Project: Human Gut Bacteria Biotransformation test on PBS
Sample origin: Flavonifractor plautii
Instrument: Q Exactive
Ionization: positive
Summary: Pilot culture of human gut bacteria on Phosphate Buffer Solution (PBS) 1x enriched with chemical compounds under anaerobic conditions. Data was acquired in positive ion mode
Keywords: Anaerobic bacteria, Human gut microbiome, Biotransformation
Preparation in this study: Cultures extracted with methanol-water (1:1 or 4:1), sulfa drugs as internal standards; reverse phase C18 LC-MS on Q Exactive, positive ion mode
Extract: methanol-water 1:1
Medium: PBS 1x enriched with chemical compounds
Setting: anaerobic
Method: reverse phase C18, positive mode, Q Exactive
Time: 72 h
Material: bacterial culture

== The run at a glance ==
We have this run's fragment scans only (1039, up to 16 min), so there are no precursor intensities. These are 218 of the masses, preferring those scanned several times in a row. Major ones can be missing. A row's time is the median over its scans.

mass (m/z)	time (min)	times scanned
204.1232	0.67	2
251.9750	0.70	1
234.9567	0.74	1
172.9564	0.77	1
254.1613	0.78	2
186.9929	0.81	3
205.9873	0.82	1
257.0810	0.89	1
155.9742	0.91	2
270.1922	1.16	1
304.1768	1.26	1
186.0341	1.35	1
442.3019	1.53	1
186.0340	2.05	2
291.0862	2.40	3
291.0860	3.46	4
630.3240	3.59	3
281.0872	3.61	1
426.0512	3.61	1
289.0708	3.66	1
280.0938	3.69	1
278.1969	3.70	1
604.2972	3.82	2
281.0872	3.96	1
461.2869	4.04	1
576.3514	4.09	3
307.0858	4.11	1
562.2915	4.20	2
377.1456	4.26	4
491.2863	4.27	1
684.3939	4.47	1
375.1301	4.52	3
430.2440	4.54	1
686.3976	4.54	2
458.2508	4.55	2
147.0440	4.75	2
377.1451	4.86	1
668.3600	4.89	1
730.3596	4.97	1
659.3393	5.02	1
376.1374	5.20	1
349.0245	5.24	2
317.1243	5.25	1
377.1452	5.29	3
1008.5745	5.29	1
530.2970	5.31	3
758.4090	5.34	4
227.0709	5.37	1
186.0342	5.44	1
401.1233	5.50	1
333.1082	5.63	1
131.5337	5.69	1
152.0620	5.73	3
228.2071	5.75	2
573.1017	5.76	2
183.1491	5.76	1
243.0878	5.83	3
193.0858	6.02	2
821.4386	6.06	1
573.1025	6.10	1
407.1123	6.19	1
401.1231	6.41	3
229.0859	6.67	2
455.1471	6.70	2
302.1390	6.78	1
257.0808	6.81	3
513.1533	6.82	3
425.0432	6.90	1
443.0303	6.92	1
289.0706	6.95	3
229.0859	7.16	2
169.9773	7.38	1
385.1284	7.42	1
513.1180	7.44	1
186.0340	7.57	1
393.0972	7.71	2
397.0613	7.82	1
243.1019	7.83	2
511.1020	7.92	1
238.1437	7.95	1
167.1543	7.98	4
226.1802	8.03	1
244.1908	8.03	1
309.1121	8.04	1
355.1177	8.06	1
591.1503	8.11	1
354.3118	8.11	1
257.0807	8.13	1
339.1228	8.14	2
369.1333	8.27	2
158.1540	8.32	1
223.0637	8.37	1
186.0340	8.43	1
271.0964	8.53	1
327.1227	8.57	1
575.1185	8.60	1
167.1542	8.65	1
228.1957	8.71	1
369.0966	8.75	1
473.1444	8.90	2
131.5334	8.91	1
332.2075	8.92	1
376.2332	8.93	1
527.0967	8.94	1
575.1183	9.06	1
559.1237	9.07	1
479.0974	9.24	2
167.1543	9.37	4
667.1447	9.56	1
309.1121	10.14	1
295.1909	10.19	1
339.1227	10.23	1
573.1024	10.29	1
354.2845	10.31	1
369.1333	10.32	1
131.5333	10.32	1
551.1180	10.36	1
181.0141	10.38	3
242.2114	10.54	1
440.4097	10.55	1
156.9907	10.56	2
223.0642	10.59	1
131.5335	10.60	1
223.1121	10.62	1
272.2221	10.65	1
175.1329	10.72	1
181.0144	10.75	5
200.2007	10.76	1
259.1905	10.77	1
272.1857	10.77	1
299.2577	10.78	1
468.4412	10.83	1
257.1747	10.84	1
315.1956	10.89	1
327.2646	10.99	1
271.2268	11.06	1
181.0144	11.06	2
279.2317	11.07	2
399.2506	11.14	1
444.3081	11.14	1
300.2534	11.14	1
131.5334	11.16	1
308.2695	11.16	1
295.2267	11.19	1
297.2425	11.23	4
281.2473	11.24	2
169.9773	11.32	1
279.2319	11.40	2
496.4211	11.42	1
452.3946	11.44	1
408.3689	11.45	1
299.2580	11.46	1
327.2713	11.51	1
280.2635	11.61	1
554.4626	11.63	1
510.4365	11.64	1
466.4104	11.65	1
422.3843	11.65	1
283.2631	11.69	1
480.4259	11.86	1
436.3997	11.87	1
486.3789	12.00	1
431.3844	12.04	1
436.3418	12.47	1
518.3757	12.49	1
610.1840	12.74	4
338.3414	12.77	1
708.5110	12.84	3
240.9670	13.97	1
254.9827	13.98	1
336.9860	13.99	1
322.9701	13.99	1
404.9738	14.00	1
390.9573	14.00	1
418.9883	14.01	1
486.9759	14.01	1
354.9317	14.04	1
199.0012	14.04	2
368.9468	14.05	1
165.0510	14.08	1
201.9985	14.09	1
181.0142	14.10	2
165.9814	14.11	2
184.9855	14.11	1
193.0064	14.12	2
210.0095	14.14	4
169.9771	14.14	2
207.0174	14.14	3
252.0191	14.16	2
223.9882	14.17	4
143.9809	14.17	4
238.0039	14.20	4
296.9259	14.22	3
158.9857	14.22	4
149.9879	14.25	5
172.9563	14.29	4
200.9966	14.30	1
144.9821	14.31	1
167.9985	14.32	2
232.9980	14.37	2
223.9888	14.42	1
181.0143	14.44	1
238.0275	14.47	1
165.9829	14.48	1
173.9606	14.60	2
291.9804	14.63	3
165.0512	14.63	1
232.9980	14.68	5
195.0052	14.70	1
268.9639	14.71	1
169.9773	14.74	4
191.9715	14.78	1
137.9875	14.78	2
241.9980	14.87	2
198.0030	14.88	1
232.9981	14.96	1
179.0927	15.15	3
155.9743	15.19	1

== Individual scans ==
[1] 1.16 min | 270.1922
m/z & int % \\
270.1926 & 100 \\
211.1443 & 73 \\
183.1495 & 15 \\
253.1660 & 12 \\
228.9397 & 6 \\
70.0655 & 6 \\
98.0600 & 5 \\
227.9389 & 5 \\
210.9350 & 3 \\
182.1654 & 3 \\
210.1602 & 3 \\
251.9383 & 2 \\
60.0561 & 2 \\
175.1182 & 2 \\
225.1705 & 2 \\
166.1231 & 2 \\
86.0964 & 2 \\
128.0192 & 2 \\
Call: Tentatively cyclo(L-Leu-Arg), CC(C)CC1NC(=O)C(CCCNC(=N)N)NC1=O or a related isomer (C12H23N5O2, [M+H]+).
Ranked candidates for C12H23N5O2 [M+H]+: cyclo(L-Leu-Arg), CC(C)CC1NC(=O)C(CCCNC(=N)N)NC1=O (0.38); CCC(C)C1NC(=O)C(CCCNC(=N)N)NC1=O (in silico) (0.07); none of these (0.55)
Annotated peaks: 270.1926 C12H24N5O2+ precursor; 253.1660 C12H21N4O2+ (NH3 lost); 211.1443 C11H19N2O2+ (CH5N3 lost); 183.1495 C10H19N2O+ (C2H5N3O lost); 98.0600 C5H8NO+; 70.0655 C4H8N+

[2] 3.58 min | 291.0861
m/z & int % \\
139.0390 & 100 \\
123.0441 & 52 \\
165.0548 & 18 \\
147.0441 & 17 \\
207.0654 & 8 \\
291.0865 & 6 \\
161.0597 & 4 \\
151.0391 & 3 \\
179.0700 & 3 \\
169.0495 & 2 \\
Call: [M+H]+, C15H14O6, Oc1cc(O)c2c(c1)OC(c1ccc(O)c(O)c1)C(O)C2, epicatechin [level 2] Could also be 3`,4,4`,5,7-Pentahydroxyflavan (Oc1cc(O)c2c(c1)OC(c1ccc(O)c(O)c1)CC2O).
Annotated peaks: 291.0865 C15H15O6+ precursor; 207.0654 C11H11O4+ (C4H4O2 lost); 179.0700 C10H11O3+; 169.0495 C8H9O4+; 165.0548 C9H9O3+; 161.0597 C10H9O2+; 151.0391 C8H7O3+; 147.0441 C9H7O2+; 139.0390 C7H7O3+; 123.0441 C7H7O2+

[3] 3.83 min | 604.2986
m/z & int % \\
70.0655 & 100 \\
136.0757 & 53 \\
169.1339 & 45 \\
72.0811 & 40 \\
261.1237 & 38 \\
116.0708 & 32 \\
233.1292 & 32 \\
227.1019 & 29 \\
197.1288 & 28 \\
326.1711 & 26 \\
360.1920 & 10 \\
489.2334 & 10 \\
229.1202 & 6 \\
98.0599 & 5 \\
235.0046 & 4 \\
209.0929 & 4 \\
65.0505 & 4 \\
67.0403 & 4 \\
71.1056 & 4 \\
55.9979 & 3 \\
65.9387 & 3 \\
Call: Likely beta-casochemotide-1, CC(C)C(NC(=O)C1CCCN1C(=O)C(N)Cc1ccc(O)cc1)C(=O)NC(CCC(=O)O)C(=O)N1CCCC1C(=O)O or a close isomer (C29H41N5O9, [M+H]+).
Annotated peaks: 489.2334 C24H33N4O7+; 360.1920 C19H26N3O4+; 326.1711 C15H24N3O5+; 261.1237 C14H17N2O3+; 233.1292 C13H17N2O2+; 227.1019 C10H15N2O4+; 209.0929 C10H13N2O3+; 197.1288 C10H17N2O2+; 169.1339 C9H17N2O+; 136.0757 C8H10NO+; 116.0708 C5H10NO2+; 98.0599 C5H8NO+; 72.0811 C4H10N+; 70.0655 C4H8N+

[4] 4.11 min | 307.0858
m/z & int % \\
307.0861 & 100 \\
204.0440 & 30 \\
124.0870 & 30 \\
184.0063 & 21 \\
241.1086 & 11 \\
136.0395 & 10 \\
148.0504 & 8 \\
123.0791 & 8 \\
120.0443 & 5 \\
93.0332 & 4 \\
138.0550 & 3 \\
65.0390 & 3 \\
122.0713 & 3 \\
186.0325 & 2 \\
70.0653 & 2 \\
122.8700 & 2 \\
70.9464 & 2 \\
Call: [M+H]+ of C13H14N4O3S, probably Cc1cc(C)nc(NS(=O)(=O)c2ccc(NC=O)cc2)n1.
Ranked candidates for C13H14N4O3S [M+H]+: Cc1cc(C)nc(NS(=O)(=O)c2ccc(NC=O)cc2)n1 (0.73); none of these (0.27)
Annotated peaks: 307.0861 C13H15N4O3S+ precursor; 241.1086 C13H13N4O+ (H2O2S lost); 204.0440 C6H10N3O3S+; 186.0325 C6H8N3O2S+ from *S(=O)(=O)Nc1nc(C)cc(C)n1; 184.0063 C7H6NO3S+ from *S(=O)(=O)c1ccc(NC=O)cc1; 148.0504 C7H6N3O+; 138.0550 C7H8NO2+; 136.0395 C7H6NO2+; 124.0870 C6H10N3+ from *Nc1nc(C)cc(C)n1; 123.0791 C6H9N3+•; 122.0713 C6H8N3+ from *Nc1nc(C)cc(C)n1; 120.0443 C7H6NO+ from *c1ccc(NC=O)cc1; 93.0332 C6H5O+; 70.0653 C4H8N+; 65.0390 C5H5+

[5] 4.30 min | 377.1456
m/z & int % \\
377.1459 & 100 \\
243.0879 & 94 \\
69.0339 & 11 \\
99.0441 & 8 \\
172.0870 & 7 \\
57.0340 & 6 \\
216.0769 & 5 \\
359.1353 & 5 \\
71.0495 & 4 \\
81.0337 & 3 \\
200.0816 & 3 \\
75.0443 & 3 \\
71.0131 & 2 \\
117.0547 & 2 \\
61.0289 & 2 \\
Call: Putatively Riboflavin (C17H20N4O6, [M+H]+): Cc1cc2nc3c(=O)[nH]c(=O)nc-3n(CC(O)C(O)C(O)CO)c2cc1C.
Annotated peaks: 377.1459 C17H21N4O6+ precursor; 359.1353 C17H19N4O5+ (H2O lost); 243.0879 C12H11N4O2+ from *n1c2nc(=O)[nH]c(=O)c-2nc2cc(C)c(C)cc21; 216.0769 C11H10N3O2+; 200.0816 C11H10N3O+; 172.0870 C10H10N3+; 117.0547 C5H9O3+; 99.0441 C5H7O2+; 81.0337 C5H5O+; 75.0443 C3H7O2+; 71.0495 C4H7O+; 71.0131 C3H3O2+; 69.0339 C4H5O+; 61.0289 C2H5O2+; 57.0340 C3H5O+

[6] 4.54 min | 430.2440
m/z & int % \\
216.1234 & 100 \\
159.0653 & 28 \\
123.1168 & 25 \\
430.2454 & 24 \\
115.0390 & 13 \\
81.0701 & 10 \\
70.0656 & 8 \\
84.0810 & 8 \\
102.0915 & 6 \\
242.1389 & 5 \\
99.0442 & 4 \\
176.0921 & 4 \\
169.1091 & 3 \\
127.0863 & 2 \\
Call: [M+H]+ of C21H35NO8, probably COC(=O)CCC(=O)OCCN1C(C)(C)CC(OC(=O)CCC(=O)OC)CC1(C)C. Class: Carboxylic acids and derivatives.
Ranked candidates for C21H35NO8 [M+H]+: COC(=O)CCC(=O)OCCN1C(C)(C)CC(OC(=O)CCC(=O)OC)CC1(C)C (0.77); none of these (0.23)
Annotated peaks: 430.2454 C21H36NO8+ precursor; 242.1389 C12H20NO4+; 216.1234 C10H18NO4+; 159.0653 C7H11O4+ from *CCOC(=O)CCC(=O)OC; 123.1168 C9H15+; 115.0390 C5H7O3+ from *C(=O)CCC(=O)OC; 102.0915 C5H12NO+; 99.0442 C5H7O2+; 84.0810 C5H10N+ tetrahydropyridinium (piperidine type); 81.0701 C6H9+; 70.0656 C4H8N+

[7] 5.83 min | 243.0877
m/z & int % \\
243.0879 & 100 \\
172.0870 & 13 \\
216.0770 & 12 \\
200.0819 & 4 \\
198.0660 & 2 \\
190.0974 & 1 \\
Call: C12H10N4O2, seen as [M+H]+. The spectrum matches lumichrome, Cc1cc2nc3nc(O)nc(O)c3nc2cc1C (MSI level 2).
Annotated peaks: 243.0879 C12H11N4O2+ precursor; 216.0770 C11H10N3O2+ (HCN lost); 200.0819 C11H10N3O+ (HNCO lost); 198.0660 C11H8N3O+ (CH3NO lost); 172.0870 C10H10N3+ (C2HNO2 lost)

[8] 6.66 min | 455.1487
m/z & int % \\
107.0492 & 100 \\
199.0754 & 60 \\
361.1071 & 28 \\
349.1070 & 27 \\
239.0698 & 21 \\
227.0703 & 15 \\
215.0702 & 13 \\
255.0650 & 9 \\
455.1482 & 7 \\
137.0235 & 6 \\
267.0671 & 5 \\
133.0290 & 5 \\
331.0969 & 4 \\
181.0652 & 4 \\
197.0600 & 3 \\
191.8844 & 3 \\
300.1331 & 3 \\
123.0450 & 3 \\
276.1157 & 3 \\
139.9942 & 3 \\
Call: Level 2: epsilon-viniferin | C28H22O6 | [M+H]+ | Oc1ccc(C=Cc2cc(O)cc3c2C(c2cc(O)cc(O)c2)C(c2ccc(O)cc2)O3)cc1.
Annotated peaks: 455.1482 C28H23O6+ precursor; 361.1071 C22H17O5+ (C6H6O lost); 349.1070 C21H17O5+; 255.0650 C15H11O4+; 239.0698 C15H11O3+; 227.0703 C14H11O3+; 215.0702 C13H11O3+; 199.0754 C13H11O2+; 137.0235 C7H5O3+; 123.0450 C7H7O2+; 107.0492 C7H7O+

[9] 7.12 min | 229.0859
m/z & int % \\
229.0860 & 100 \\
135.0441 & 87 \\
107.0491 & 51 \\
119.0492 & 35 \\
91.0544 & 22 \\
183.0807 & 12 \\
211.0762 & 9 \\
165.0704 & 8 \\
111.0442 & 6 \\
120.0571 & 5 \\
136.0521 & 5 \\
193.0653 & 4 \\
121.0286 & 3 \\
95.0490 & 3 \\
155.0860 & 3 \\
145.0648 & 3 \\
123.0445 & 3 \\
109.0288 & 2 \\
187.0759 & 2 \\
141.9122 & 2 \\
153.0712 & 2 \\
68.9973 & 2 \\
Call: [M+H]+ of C14H12O3, probably O=C1C=C(C=Cc2ccc(O)cc2)C=C(O)C1.
Ranked candidates for C14H12O3 [M+H]+: O=C1C=C(C=Cc2ccc(O)cc2)C=C(O)C1 (0.75); none of these (0.25)
Annotated peaks: 229.0860 C14H13O3+ precursor; 211.0762 C14H11O2+ (H2O lost); 193.0653 C14H9O+ (2 H2O lost); 183.0807 C13H11O+ (CH2O2 lost); 165.0704 C13H9+ (CH2O2 + H2O lost); 135.0441 C8H7O2+ from *C=CC1=CC(=O)CC(O)=C1; 119.0492 C8H7O+ from *C=Cc1ccc(O)cc1; 111.0442 C6H7O2+ from *C1=CC(=O)CC(O)=C1; 107.0491 C7H7O+; 91.0544 C7H7+ benzyl/tropylium

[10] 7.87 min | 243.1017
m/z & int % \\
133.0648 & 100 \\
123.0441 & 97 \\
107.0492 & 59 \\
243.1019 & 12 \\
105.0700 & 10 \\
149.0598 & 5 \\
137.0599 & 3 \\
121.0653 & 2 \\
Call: [M+H]+ of Equol (C15H14O3); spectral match. Oc1ccc(C2COc3cc(O)ccc3C2)cc1.
Annotated peaks: 243.1019 C15H15O3+ precursor; 149.0598 C9H9O2+ from *C1COc2cc(O)ccc2C1; 137.0599 C8H9O2+; 133.0648 C9H9O+; 123.0441 C7H7O2+; 121.0653 C8H9O+; 107.0492 C7H7O+ hydroxybenzyl; 105.0700 C8H9+

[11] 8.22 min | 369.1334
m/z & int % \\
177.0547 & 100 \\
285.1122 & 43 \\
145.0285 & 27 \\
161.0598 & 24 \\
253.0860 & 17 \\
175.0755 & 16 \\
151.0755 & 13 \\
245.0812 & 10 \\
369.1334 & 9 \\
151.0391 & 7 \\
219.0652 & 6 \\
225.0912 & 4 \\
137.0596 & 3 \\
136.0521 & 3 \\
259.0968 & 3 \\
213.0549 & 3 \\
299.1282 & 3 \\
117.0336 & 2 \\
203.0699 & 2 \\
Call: Putatively curcumin (C21H20O6, [M+H]+): c1(C=CC(=O)CC(=O)C=Cc2ccc(O)c(OC)c2)ccc(O)c(OC)c1 Could also be COc1ccc(C=CC(=O)CC(=O)C=Cc2cccc(O)c2OC)cc1O.
Annotated peaks: 369.1334 C21H21O6+ precursor; 299.1282 C18H19O4+ (C3H2O2 lost); 285.1122 C17H17O4+ (C4H4O2 lost); 259.0968 C15H15O4+; 253.0860 C16H13O3+; 245.0812 C14H13O4+; 225.0912 C15H13O2+; 219.0652 C12H11O4+; 213.0549 C13H9O3+; 203.0699 C12H11O3+; 177.0547 C10H9O3+; 175.0755 C11H11O2+; 161.0598 C10H9O2+; 151.0755 C9H11O2+; 151.0391 C8H7O3+; 145.0285 C9H5O2+; 137.0596 C8H9O2+; 117.0336 C8H5O+

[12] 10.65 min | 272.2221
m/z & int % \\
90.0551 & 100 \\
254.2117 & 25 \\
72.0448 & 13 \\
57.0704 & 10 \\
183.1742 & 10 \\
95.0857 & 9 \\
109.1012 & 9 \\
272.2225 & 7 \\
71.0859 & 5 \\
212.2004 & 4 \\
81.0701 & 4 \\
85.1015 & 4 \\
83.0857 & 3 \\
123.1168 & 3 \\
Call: Likely 3-(dodecanoylamino)propanoic acid, CCCCCCCCCCCC(=O)NCCC(=O)O or a close isomer (C15H29NO3, [M+H]+).
Annotated peaks: 272.2225 C15H30NO3+ precursor; 254.2117 C15H28NO2+ (H2O lost); 212.2004 C13H26NO+ (C2H4O2 lost); 183.1742 C12H23O+ (C3H7NO2 lost); 109.1012 C8H13+; 95.0857 C7H11+; 90.0551 C3H8NO2+; 72.0448 C3H6NO+; 71.0859 C5H11+; 57.0704 C4H9+

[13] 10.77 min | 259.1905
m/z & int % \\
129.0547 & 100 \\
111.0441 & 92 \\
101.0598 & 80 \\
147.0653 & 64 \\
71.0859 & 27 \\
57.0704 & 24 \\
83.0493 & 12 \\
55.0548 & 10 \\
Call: Likely Mono(2-ethylhexyl) adipate, CCCCC(CC)COC(=O)CCCCC(=O)O or a close isomer (C14H26O4, [M+H]+). Class: Fatty Acyls.
Ranked candidates for C14H26O4 [M+H]+: Mono(2-ethylhexyl) adipate, CCCCC(CC)COC(=O)CCCCC(=O)O (0.40); Diisobutyl adipate, CC(C)COC(=O)CCCCC(=O)OCC(C)C (0.04); none of these (0.56)
Annotated peaks: 147.0653 C6H11O4+; 129.0547 C6H9O3+; 111.0441 C6H7O2+; 101.0598 C5H9O2+; 83.0493 C5H7O+; 71.0859 C5H11+; 57.0704 C4H9+; 55.0548 C4H7+

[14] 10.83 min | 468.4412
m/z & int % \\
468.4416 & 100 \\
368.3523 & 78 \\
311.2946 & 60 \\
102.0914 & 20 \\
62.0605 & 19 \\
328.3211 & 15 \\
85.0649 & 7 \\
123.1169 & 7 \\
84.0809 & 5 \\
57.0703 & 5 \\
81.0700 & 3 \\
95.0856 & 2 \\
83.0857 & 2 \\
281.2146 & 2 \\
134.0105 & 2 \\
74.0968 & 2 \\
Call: Likely CCCCCCCCCCCCCCCCCC(=O)OCCN1C(C)(C)CC(O)CC1(C)C or a close isomer (C29H57NO3, [M+H]+).
Annotated peaks: 468.4416 C29H58NO3+ precursor; 368.3523 C23H46NO2+; 328.3211 C20H42NO2+; 311.2946 C20H39O2+; 123.1169 C9H15+; 102.0914 C5H12NO+; 85.0649 C5H9O+; 84.0809 C5H10N+; 81.0700 C6H9+; 62.0605 C2H8NO+; 57.0703 C4H9+

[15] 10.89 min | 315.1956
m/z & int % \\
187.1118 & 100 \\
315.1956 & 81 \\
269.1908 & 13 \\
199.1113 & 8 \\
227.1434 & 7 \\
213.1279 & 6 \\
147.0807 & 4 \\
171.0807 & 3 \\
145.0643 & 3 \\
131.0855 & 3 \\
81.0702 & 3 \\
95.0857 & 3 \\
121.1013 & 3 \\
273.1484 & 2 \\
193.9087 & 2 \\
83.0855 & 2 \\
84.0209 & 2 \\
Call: [M+H]+, C20H26O3, CC(C)c1ccc2c(c1)C(=O)CC1C(C)(C(=O)O)CCCC21C, 1,4a-dimethyl-9-oxo-7-propan-2-yl-3,4,10,10a-tetrahydro-2H-phenanthrene-1-carboxylic acid [level 2].
Annotated peaks: 315.1956 C20H27O3+ precursor; 273.1484 C17H21O3+ (C3H6 lost); 269.1908 C19H25O+ (CH2O2 lost); 227.1434 C16H19O+ (C4H8O2 lost); 213.1279 C15H17O+; 199.1113 C14H15O+; 187.1118 C13H15O+; 171.0807 C12H11O+; 147.0807 C10H11O+; 145.0643 C10H9O+; 131.0855 C10H11+

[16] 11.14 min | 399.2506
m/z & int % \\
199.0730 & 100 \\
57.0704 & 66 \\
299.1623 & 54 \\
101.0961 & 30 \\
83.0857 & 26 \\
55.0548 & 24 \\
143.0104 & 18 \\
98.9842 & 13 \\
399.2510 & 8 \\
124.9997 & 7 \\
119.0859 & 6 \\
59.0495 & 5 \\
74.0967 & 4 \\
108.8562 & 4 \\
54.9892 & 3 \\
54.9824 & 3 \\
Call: [M+H]+ of C18H39O7P: Tri(butoxyethyl)phosphate, CCCCOCCOP(=O)(OCCOCCCC)OCCOCCCC. Class: Organic phosphoric acids and derivatives.
Ranked candidates for C18H39O7P [M+H]+: Tri(butoxyethyl)phosphate, CCCCOCCOP(=O)(OCCOCCCC)OCCOCCCC (0.97); none of these (0.03)
Annotated peaks: 399.2510 C18H40O7P+ precursor; 299.1623 C12H28O6P+ from *OP(=O)(OCCOCCCC)OCCOCCCC; 199.0730 C6H16O5P+; 143.0104 C2H8O5P+; 124.9997 C2H6O4P+; 119.0859 C9H11+; 101.0961 C6H13O+ from *CCOCCCC; 98.9842 H4O4P+; 83.0857 C6H11+; 59.0495 C3H7O+; 57.0704 C4H9+ from *CCCC; 55.0548 C4H7+

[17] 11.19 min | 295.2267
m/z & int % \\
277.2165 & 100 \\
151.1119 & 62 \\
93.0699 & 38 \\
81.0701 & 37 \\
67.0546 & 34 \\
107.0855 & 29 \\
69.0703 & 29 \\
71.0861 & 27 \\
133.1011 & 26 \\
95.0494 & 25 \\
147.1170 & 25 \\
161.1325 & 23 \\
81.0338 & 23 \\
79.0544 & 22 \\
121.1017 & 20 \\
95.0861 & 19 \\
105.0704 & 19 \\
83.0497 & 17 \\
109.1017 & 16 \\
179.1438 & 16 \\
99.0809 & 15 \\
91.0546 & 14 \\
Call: A weak lead: FA 18:3;O, C18H30O3, [M+H]+.
Annotated peaks: 277.2165 C18H29O2+ (H2O lost); 179.1438 C12H19O+; 161.1325 C12H17+; 151.1119 C10H15O+; 147.1170 C11H15+; 133.1011 C10H13+; 121.1017 C9H13+; 109.1017 C8H13+; 107.0855 C8H11+; 105.0704 C8H9+; 99.0809 C6H11O+; 95.0861 C7H11+; 95.0494 C6H7O+; 93.0699 C7H9+; 91.0546 C7H7+; 83.0497 C5H7O+; 81.0701 C6H9+; 81.0338 C5H5O+; 79.0544 C6H7+; 71.0861 C5H11+; 69.0703 C5H9+; 67.0546 C5H7+

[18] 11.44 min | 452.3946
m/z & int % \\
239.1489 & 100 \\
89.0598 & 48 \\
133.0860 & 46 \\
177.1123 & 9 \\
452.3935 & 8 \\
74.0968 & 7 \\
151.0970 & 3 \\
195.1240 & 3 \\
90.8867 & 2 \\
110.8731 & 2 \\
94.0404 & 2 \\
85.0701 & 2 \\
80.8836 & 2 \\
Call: Likely CCCCCCCCCCCCCCOCCOCCOCCOCCOCCO or a close isomer (C24H50O6, [M+NH4]+).
Annotated peaks: 452.3935 C24H54NO6+ precursor; 239.1489 C10H23O6+

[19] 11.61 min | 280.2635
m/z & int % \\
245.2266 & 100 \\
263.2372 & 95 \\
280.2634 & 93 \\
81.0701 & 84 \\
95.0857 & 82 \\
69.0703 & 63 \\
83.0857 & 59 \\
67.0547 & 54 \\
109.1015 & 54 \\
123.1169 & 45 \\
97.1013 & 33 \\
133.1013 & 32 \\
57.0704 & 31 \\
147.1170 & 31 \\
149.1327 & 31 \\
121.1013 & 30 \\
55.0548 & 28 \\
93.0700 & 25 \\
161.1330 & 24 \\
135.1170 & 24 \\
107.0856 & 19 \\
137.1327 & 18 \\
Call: A weak lead: FA 18:2 amide, C18H33NO, [M+H]+.
Annotated peaks: 280.2634 C18H34NO+ precursor; 263.2372 C18H31O+ (NH3 lost); 245.2266 C18H29+ (H2O + NH3 lost); 149.1327 C11H17+; 147.1170 C11H15+; 137.1327 C10H17+; 135.1170 C10H15+; 133.1013 C10H13+; 123.1169 C9H15+; 121.1013 C9H13+; 109.1015 C8H13+; 107.0856 C8H11+; 97.1013 C7H13+; 95.0857 C7H11+; 93.0700 C7H9+; 83.0857 C6H11+; 81.0701 C6H9+; 69.0703 C5H9+; 67.0547 C5H7+; 57.0704 C4H9+; 55.0548 C4H7+

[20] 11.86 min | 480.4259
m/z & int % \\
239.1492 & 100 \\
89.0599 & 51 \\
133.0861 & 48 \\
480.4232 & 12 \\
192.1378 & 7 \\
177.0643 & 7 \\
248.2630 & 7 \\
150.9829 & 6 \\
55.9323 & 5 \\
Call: Tentatively 2-[2-[2-[2-(2-hexadecoxyethoxy)ethoxy]ethoxy]ethoxy]ethanol, CCCCCCCCCCCCCCCCOCCOCCOCCOCCOCCO or a related isomer (C26H54O6, [M+NH4]+). Class: Organooxygen compounds.
Annotated peaks: 480.4232 C26H58NO6+ precursor; 239.1492 C10H23O6+; 192.1378 C12H18NO+

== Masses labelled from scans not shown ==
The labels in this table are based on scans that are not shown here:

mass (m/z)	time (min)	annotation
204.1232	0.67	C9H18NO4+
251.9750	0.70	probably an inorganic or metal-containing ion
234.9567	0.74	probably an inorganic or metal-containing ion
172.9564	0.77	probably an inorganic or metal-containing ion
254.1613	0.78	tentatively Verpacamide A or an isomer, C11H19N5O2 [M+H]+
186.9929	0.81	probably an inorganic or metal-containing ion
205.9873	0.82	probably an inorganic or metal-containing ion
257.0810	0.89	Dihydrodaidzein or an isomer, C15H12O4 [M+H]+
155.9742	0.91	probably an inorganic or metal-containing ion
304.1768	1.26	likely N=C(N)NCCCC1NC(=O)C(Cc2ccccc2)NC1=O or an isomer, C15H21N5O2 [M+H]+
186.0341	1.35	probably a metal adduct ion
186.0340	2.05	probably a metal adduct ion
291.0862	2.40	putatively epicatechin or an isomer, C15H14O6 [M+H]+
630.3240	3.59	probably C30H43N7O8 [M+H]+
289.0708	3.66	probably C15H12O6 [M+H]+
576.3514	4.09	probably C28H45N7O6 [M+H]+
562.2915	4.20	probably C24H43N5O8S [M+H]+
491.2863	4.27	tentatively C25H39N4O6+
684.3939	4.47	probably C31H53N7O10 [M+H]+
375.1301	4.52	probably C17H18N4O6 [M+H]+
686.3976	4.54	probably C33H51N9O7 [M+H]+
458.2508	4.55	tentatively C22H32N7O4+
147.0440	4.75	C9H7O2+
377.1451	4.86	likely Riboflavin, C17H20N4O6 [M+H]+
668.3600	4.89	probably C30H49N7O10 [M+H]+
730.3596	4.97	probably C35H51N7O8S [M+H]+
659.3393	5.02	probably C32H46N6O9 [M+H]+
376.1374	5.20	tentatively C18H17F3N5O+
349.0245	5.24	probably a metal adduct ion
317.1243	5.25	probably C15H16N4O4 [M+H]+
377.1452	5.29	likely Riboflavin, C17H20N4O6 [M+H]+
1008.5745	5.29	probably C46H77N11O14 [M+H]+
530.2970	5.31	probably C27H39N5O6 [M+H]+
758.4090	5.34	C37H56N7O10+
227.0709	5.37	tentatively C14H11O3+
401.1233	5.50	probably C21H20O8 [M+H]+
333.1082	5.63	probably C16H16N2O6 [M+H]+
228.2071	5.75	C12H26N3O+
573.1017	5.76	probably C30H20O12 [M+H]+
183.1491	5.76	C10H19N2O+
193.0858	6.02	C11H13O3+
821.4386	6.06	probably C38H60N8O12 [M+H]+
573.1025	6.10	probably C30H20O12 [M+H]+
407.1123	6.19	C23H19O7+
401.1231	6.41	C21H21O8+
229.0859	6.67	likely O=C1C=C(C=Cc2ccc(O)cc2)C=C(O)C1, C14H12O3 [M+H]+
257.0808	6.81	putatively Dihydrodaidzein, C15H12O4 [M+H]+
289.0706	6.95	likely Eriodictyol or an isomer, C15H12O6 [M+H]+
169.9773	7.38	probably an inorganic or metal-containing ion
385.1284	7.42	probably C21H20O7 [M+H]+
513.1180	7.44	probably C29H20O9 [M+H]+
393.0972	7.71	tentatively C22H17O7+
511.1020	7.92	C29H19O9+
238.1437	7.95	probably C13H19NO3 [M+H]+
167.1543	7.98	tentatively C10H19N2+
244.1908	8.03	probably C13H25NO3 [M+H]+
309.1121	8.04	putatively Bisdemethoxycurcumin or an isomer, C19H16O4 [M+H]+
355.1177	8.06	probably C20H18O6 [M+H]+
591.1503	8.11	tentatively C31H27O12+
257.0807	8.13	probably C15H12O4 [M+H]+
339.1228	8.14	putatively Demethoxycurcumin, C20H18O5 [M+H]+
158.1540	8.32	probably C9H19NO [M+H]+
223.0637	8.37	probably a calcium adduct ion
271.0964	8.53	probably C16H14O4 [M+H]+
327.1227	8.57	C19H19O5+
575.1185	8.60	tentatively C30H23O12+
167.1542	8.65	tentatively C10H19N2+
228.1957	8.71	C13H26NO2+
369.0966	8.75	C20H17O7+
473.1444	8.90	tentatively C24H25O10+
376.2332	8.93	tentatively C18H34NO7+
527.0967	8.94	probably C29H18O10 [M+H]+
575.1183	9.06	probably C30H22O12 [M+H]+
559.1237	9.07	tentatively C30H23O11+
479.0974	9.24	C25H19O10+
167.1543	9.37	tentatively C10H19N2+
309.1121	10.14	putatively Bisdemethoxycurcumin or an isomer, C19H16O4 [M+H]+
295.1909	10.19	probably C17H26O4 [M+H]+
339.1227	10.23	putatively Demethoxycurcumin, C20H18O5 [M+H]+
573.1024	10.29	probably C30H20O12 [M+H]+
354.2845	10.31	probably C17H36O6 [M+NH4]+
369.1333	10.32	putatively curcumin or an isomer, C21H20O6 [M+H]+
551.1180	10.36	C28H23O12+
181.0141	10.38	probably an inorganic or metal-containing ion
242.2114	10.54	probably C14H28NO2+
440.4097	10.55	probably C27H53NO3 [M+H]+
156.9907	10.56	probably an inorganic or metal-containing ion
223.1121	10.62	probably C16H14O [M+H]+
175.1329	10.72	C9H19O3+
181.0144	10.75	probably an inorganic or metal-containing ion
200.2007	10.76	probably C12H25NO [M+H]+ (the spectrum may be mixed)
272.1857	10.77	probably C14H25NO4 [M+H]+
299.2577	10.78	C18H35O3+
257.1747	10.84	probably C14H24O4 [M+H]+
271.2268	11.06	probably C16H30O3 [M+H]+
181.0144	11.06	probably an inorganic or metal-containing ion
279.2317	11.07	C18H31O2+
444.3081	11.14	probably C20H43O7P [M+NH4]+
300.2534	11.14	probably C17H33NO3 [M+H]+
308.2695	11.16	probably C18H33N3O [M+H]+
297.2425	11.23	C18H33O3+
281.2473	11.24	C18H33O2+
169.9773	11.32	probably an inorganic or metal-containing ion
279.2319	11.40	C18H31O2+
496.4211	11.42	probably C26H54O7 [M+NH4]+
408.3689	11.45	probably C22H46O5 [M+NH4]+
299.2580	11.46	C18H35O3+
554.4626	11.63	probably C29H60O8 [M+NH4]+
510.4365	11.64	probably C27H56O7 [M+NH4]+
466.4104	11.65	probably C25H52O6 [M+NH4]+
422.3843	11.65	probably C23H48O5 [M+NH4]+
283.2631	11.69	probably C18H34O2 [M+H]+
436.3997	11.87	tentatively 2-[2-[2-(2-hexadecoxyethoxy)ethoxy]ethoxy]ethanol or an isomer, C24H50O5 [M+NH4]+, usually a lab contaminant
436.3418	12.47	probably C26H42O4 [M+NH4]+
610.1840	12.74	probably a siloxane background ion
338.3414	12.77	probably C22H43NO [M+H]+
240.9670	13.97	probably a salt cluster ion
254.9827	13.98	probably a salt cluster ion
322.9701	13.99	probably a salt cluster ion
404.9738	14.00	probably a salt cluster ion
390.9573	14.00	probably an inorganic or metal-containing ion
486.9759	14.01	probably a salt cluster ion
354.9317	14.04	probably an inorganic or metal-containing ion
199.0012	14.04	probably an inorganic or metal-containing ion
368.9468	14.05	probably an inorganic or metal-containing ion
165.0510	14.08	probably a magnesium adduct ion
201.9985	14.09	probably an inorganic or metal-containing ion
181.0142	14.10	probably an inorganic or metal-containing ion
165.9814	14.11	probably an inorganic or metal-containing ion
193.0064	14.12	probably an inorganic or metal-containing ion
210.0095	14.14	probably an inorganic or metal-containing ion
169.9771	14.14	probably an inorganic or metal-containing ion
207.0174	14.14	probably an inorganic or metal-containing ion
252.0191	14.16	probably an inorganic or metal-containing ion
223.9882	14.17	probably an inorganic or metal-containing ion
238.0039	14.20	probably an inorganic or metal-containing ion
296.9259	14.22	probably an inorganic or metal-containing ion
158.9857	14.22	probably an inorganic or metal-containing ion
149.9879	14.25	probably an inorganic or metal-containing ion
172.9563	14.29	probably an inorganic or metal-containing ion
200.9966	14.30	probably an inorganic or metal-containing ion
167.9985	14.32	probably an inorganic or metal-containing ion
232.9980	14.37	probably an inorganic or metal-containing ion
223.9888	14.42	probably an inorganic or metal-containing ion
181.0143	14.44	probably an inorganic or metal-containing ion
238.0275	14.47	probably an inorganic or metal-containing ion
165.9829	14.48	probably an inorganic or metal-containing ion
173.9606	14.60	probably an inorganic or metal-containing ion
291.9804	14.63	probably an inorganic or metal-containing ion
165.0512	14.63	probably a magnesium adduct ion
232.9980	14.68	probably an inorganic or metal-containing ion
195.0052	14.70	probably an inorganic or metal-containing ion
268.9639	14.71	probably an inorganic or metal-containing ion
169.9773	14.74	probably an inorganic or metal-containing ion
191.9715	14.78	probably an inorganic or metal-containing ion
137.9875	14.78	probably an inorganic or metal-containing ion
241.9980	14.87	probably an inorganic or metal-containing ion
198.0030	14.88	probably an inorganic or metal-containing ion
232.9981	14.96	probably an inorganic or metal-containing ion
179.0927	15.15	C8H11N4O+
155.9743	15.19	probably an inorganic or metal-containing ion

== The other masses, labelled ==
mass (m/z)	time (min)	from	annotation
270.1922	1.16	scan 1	tentatively cyclo(L-Leu-Arg) or an isomer, C12H23N5O2 [M+H]+
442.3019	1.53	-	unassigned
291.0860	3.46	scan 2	putatively epicatechin or an isomer, C15H14O6 [M+H]+
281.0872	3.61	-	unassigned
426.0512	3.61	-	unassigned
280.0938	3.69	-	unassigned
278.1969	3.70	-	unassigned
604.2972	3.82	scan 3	likely beta-casochemotide-1 or an isomer, C29H41N5O9 [M+H]+
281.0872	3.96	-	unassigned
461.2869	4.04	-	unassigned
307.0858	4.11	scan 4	likely Cc1cc(C)nc(NS(=O)(=O)c2ccc(NC=O)cc2)n1, C13H14N4O3S [M+H]+
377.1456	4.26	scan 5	putatively Riboflavin, C17H20N4O6 [M+H]+
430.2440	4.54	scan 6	likely COC(=O)CCC(=O)OCCN1C(C)(C)CC(OC(=O)CCC(=O)OC)CC1(C)C, C21H35NO8 [M+H]+, usually a lab contaminant
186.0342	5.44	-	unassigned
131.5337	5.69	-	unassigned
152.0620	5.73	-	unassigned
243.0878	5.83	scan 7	putatively lumichrome, C12H10N4O2 [M+H]+
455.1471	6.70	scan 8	putatively epsilon-viniferin, C28H22O6 [M+H]+
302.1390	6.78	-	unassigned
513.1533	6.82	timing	probably [2M+H]+ of the molecule that gives 257.0808 (putatively Dihydrodaidzein)
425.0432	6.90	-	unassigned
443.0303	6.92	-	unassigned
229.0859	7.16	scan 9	likely O=C1C=C(C=Cc2ccc(O)cc2)C=C(O)C1, C14H12O3 [M+H]+
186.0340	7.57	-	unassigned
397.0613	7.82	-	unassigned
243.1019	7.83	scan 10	putatively Equol, C15H14O3 [M+H]+
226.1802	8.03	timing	probably [M+H-H2O]+ of the molecule that gives 244.1908 (C13H25NO3)
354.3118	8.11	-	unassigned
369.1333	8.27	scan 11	putatively curcumin or an isomer, C21H20O6 [M+H]+
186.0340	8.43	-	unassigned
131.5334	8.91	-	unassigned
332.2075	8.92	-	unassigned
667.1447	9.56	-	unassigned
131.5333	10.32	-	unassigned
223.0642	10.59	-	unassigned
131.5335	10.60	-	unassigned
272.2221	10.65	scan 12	likely 3-(dodecanoylamino)propanoic acid or an isomer, C15H29NO3 [M+H]+
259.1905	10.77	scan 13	likely Mono(2-ethylhexyl) adipate or an isomer, C14H26O4 [M+H]+, usually a lab contaminant
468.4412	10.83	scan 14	likely CCCCCCCCCCCCCCCCCC(=O)OCCN1C(C)(C)CC(O)CC1(C)C or an isomer, C29H57NO3 [M+H]+, usually a lab contaminant
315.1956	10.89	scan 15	putatively 1,4a-dimethyl-9-oxo-7-propan-2-yl-3,4,10,10a-tetrahydro-2H-phenanthrene-1-carboxylic acid, C20H26O3 [M+H]+
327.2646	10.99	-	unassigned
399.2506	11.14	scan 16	Tri(butoxyethyl)phosphate, C18H39O7P [M+H]+, usually a lab contaminant
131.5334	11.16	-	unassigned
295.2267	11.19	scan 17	tentatively FA 18:3;O, C18H30O3 [M+H]+
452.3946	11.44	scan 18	likely CCCCCCCCCCCCCCOCCOCCOCCOCCOCCO or an isomer, C24H50O6 [M+NH4]+, usually a lab contaminant
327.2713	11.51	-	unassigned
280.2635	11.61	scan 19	tentatively FA 18:2 amide, C18H33NO [M+H]+
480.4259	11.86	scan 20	tentatively 2-[2-[2-[2-(2-hexadecoxyethoxy)ethoxy]ethoxy]ethoxy]ethanol or an isomer, C26H54O6 [M+NH4]+, usually a lab contaminant
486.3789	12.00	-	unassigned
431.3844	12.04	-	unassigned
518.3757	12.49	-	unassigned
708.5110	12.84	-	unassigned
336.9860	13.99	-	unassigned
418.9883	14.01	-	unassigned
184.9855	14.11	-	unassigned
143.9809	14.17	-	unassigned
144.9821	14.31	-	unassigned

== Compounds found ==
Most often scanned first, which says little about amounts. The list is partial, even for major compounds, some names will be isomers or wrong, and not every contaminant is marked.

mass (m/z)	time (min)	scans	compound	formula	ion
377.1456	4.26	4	putatively Riboflavin	C17H20N4O6	[M+H]+
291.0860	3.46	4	putatively epicatechin or an isomer	C15H14O6	[M+H]+
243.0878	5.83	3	putatively lumichrome	C12H10N4O2	[M+H]+
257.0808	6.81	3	putatively Dihydrodaidzein	C15H12O4	[M+H]+
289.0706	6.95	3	likely Eriodictyol or an isomer	C15H12O6	[M+H]+
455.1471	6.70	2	putatively epsilon-viniferin	C28H22O6	[M+H]+
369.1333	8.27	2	putatively curcumin or an isomer	C21H20O6	[M+H]+
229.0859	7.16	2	likely O=C1C=C(C=Cc2ccc(O)cc2)C=C(O)C1	C14H12O3	[M+H]+
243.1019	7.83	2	putatively Equol	C15H14O3	[M+H]+
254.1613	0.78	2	tentatively Verpacamide A or an isomer	C11H19N5O2	[M+H]+
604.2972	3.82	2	likely beta-casochemotide-1 or an isomer	C29H41N5O9	[M+H]+
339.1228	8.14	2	putatively Demethoxycurcumin	C20H18O5	[M+H]+
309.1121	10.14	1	putatively Bisdemethoxycurcumin or an isomer	C19H16O4	[M+H]+
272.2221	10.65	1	likely 3-(dodecanoylamino)propanoic acid or an isomer	C15H29NO3	[M+H]+
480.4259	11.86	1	tentatively 2-[2-[2-[2-(2-hexadecoxyethoxy)ethoxy]ethoxy]ethoxy]ethanol or an isomer, usually a lab contaminant	C26H54O6	[M+NH4]+
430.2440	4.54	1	likely COC(=O)CCC(=O)OCCN1C(C)(C)CC(OC(=O)CCC(=O)OC)CC1(C)C, usually a lab contaminant	C21H35NO8	[M+H]+
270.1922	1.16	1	tentatively cyclo(L-Leu-Arg) or an isomer	C12H23N5O2	[M+H]+
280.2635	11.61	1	tentatively FA 18:2 amide	C18H33NO	[M+H]+
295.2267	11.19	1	tentatively FA 18:3;O	C18H30O3	[M+H]+
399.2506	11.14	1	Tri(butoxyethyl)phosphate, usually a lab contaminant	C18H39O7P	[M+H]+
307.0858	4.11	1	likely Cc1cc(C)nc(NS(=O)(=O)c2ccc(NC=O)cc2)n1	C13H14N4O3S	[M+H]+
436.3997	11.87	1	tentatively 2-[2-[2-(2-hexadecoxyethoxy)ethoxy]ethoxy]ethanol or an isomer, usually a lab contaminant	C24H50O5	[M+NH4]+
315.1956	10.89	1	putatively 1,4a-dimethyl-9-oxo-7-propan-2-yl-3,4,10,10a-tetrahydro-2H-phenanthrene-1-carboxylic acid	C20H26O3	[M+H]+
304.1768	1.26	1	likely N=C(N)NCCCC1NC(=O)C(Cc2ccccc2)NC1=O or an isomer	C15H21N5O2	[M+H]+
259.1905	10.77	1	likely Mono(2-ethylhexyl) adipate or an isomer, usually a lab contaminant	C14H26O4	[M+H]+
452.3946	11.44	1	likely CCCCCCCCCCCCCCOCCOCCOCCOCCOCCO or an isomer, usually a lab contaminant	C24H50O6	[M+NH4]+
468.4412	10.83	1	likely CCCCCCCCCCCCCCCCCC(=O)OCCN1C(C)(C)CC(O)CC1(C)C or an isomer, usually a lab contaminant	C29H57NO3	[M+H]+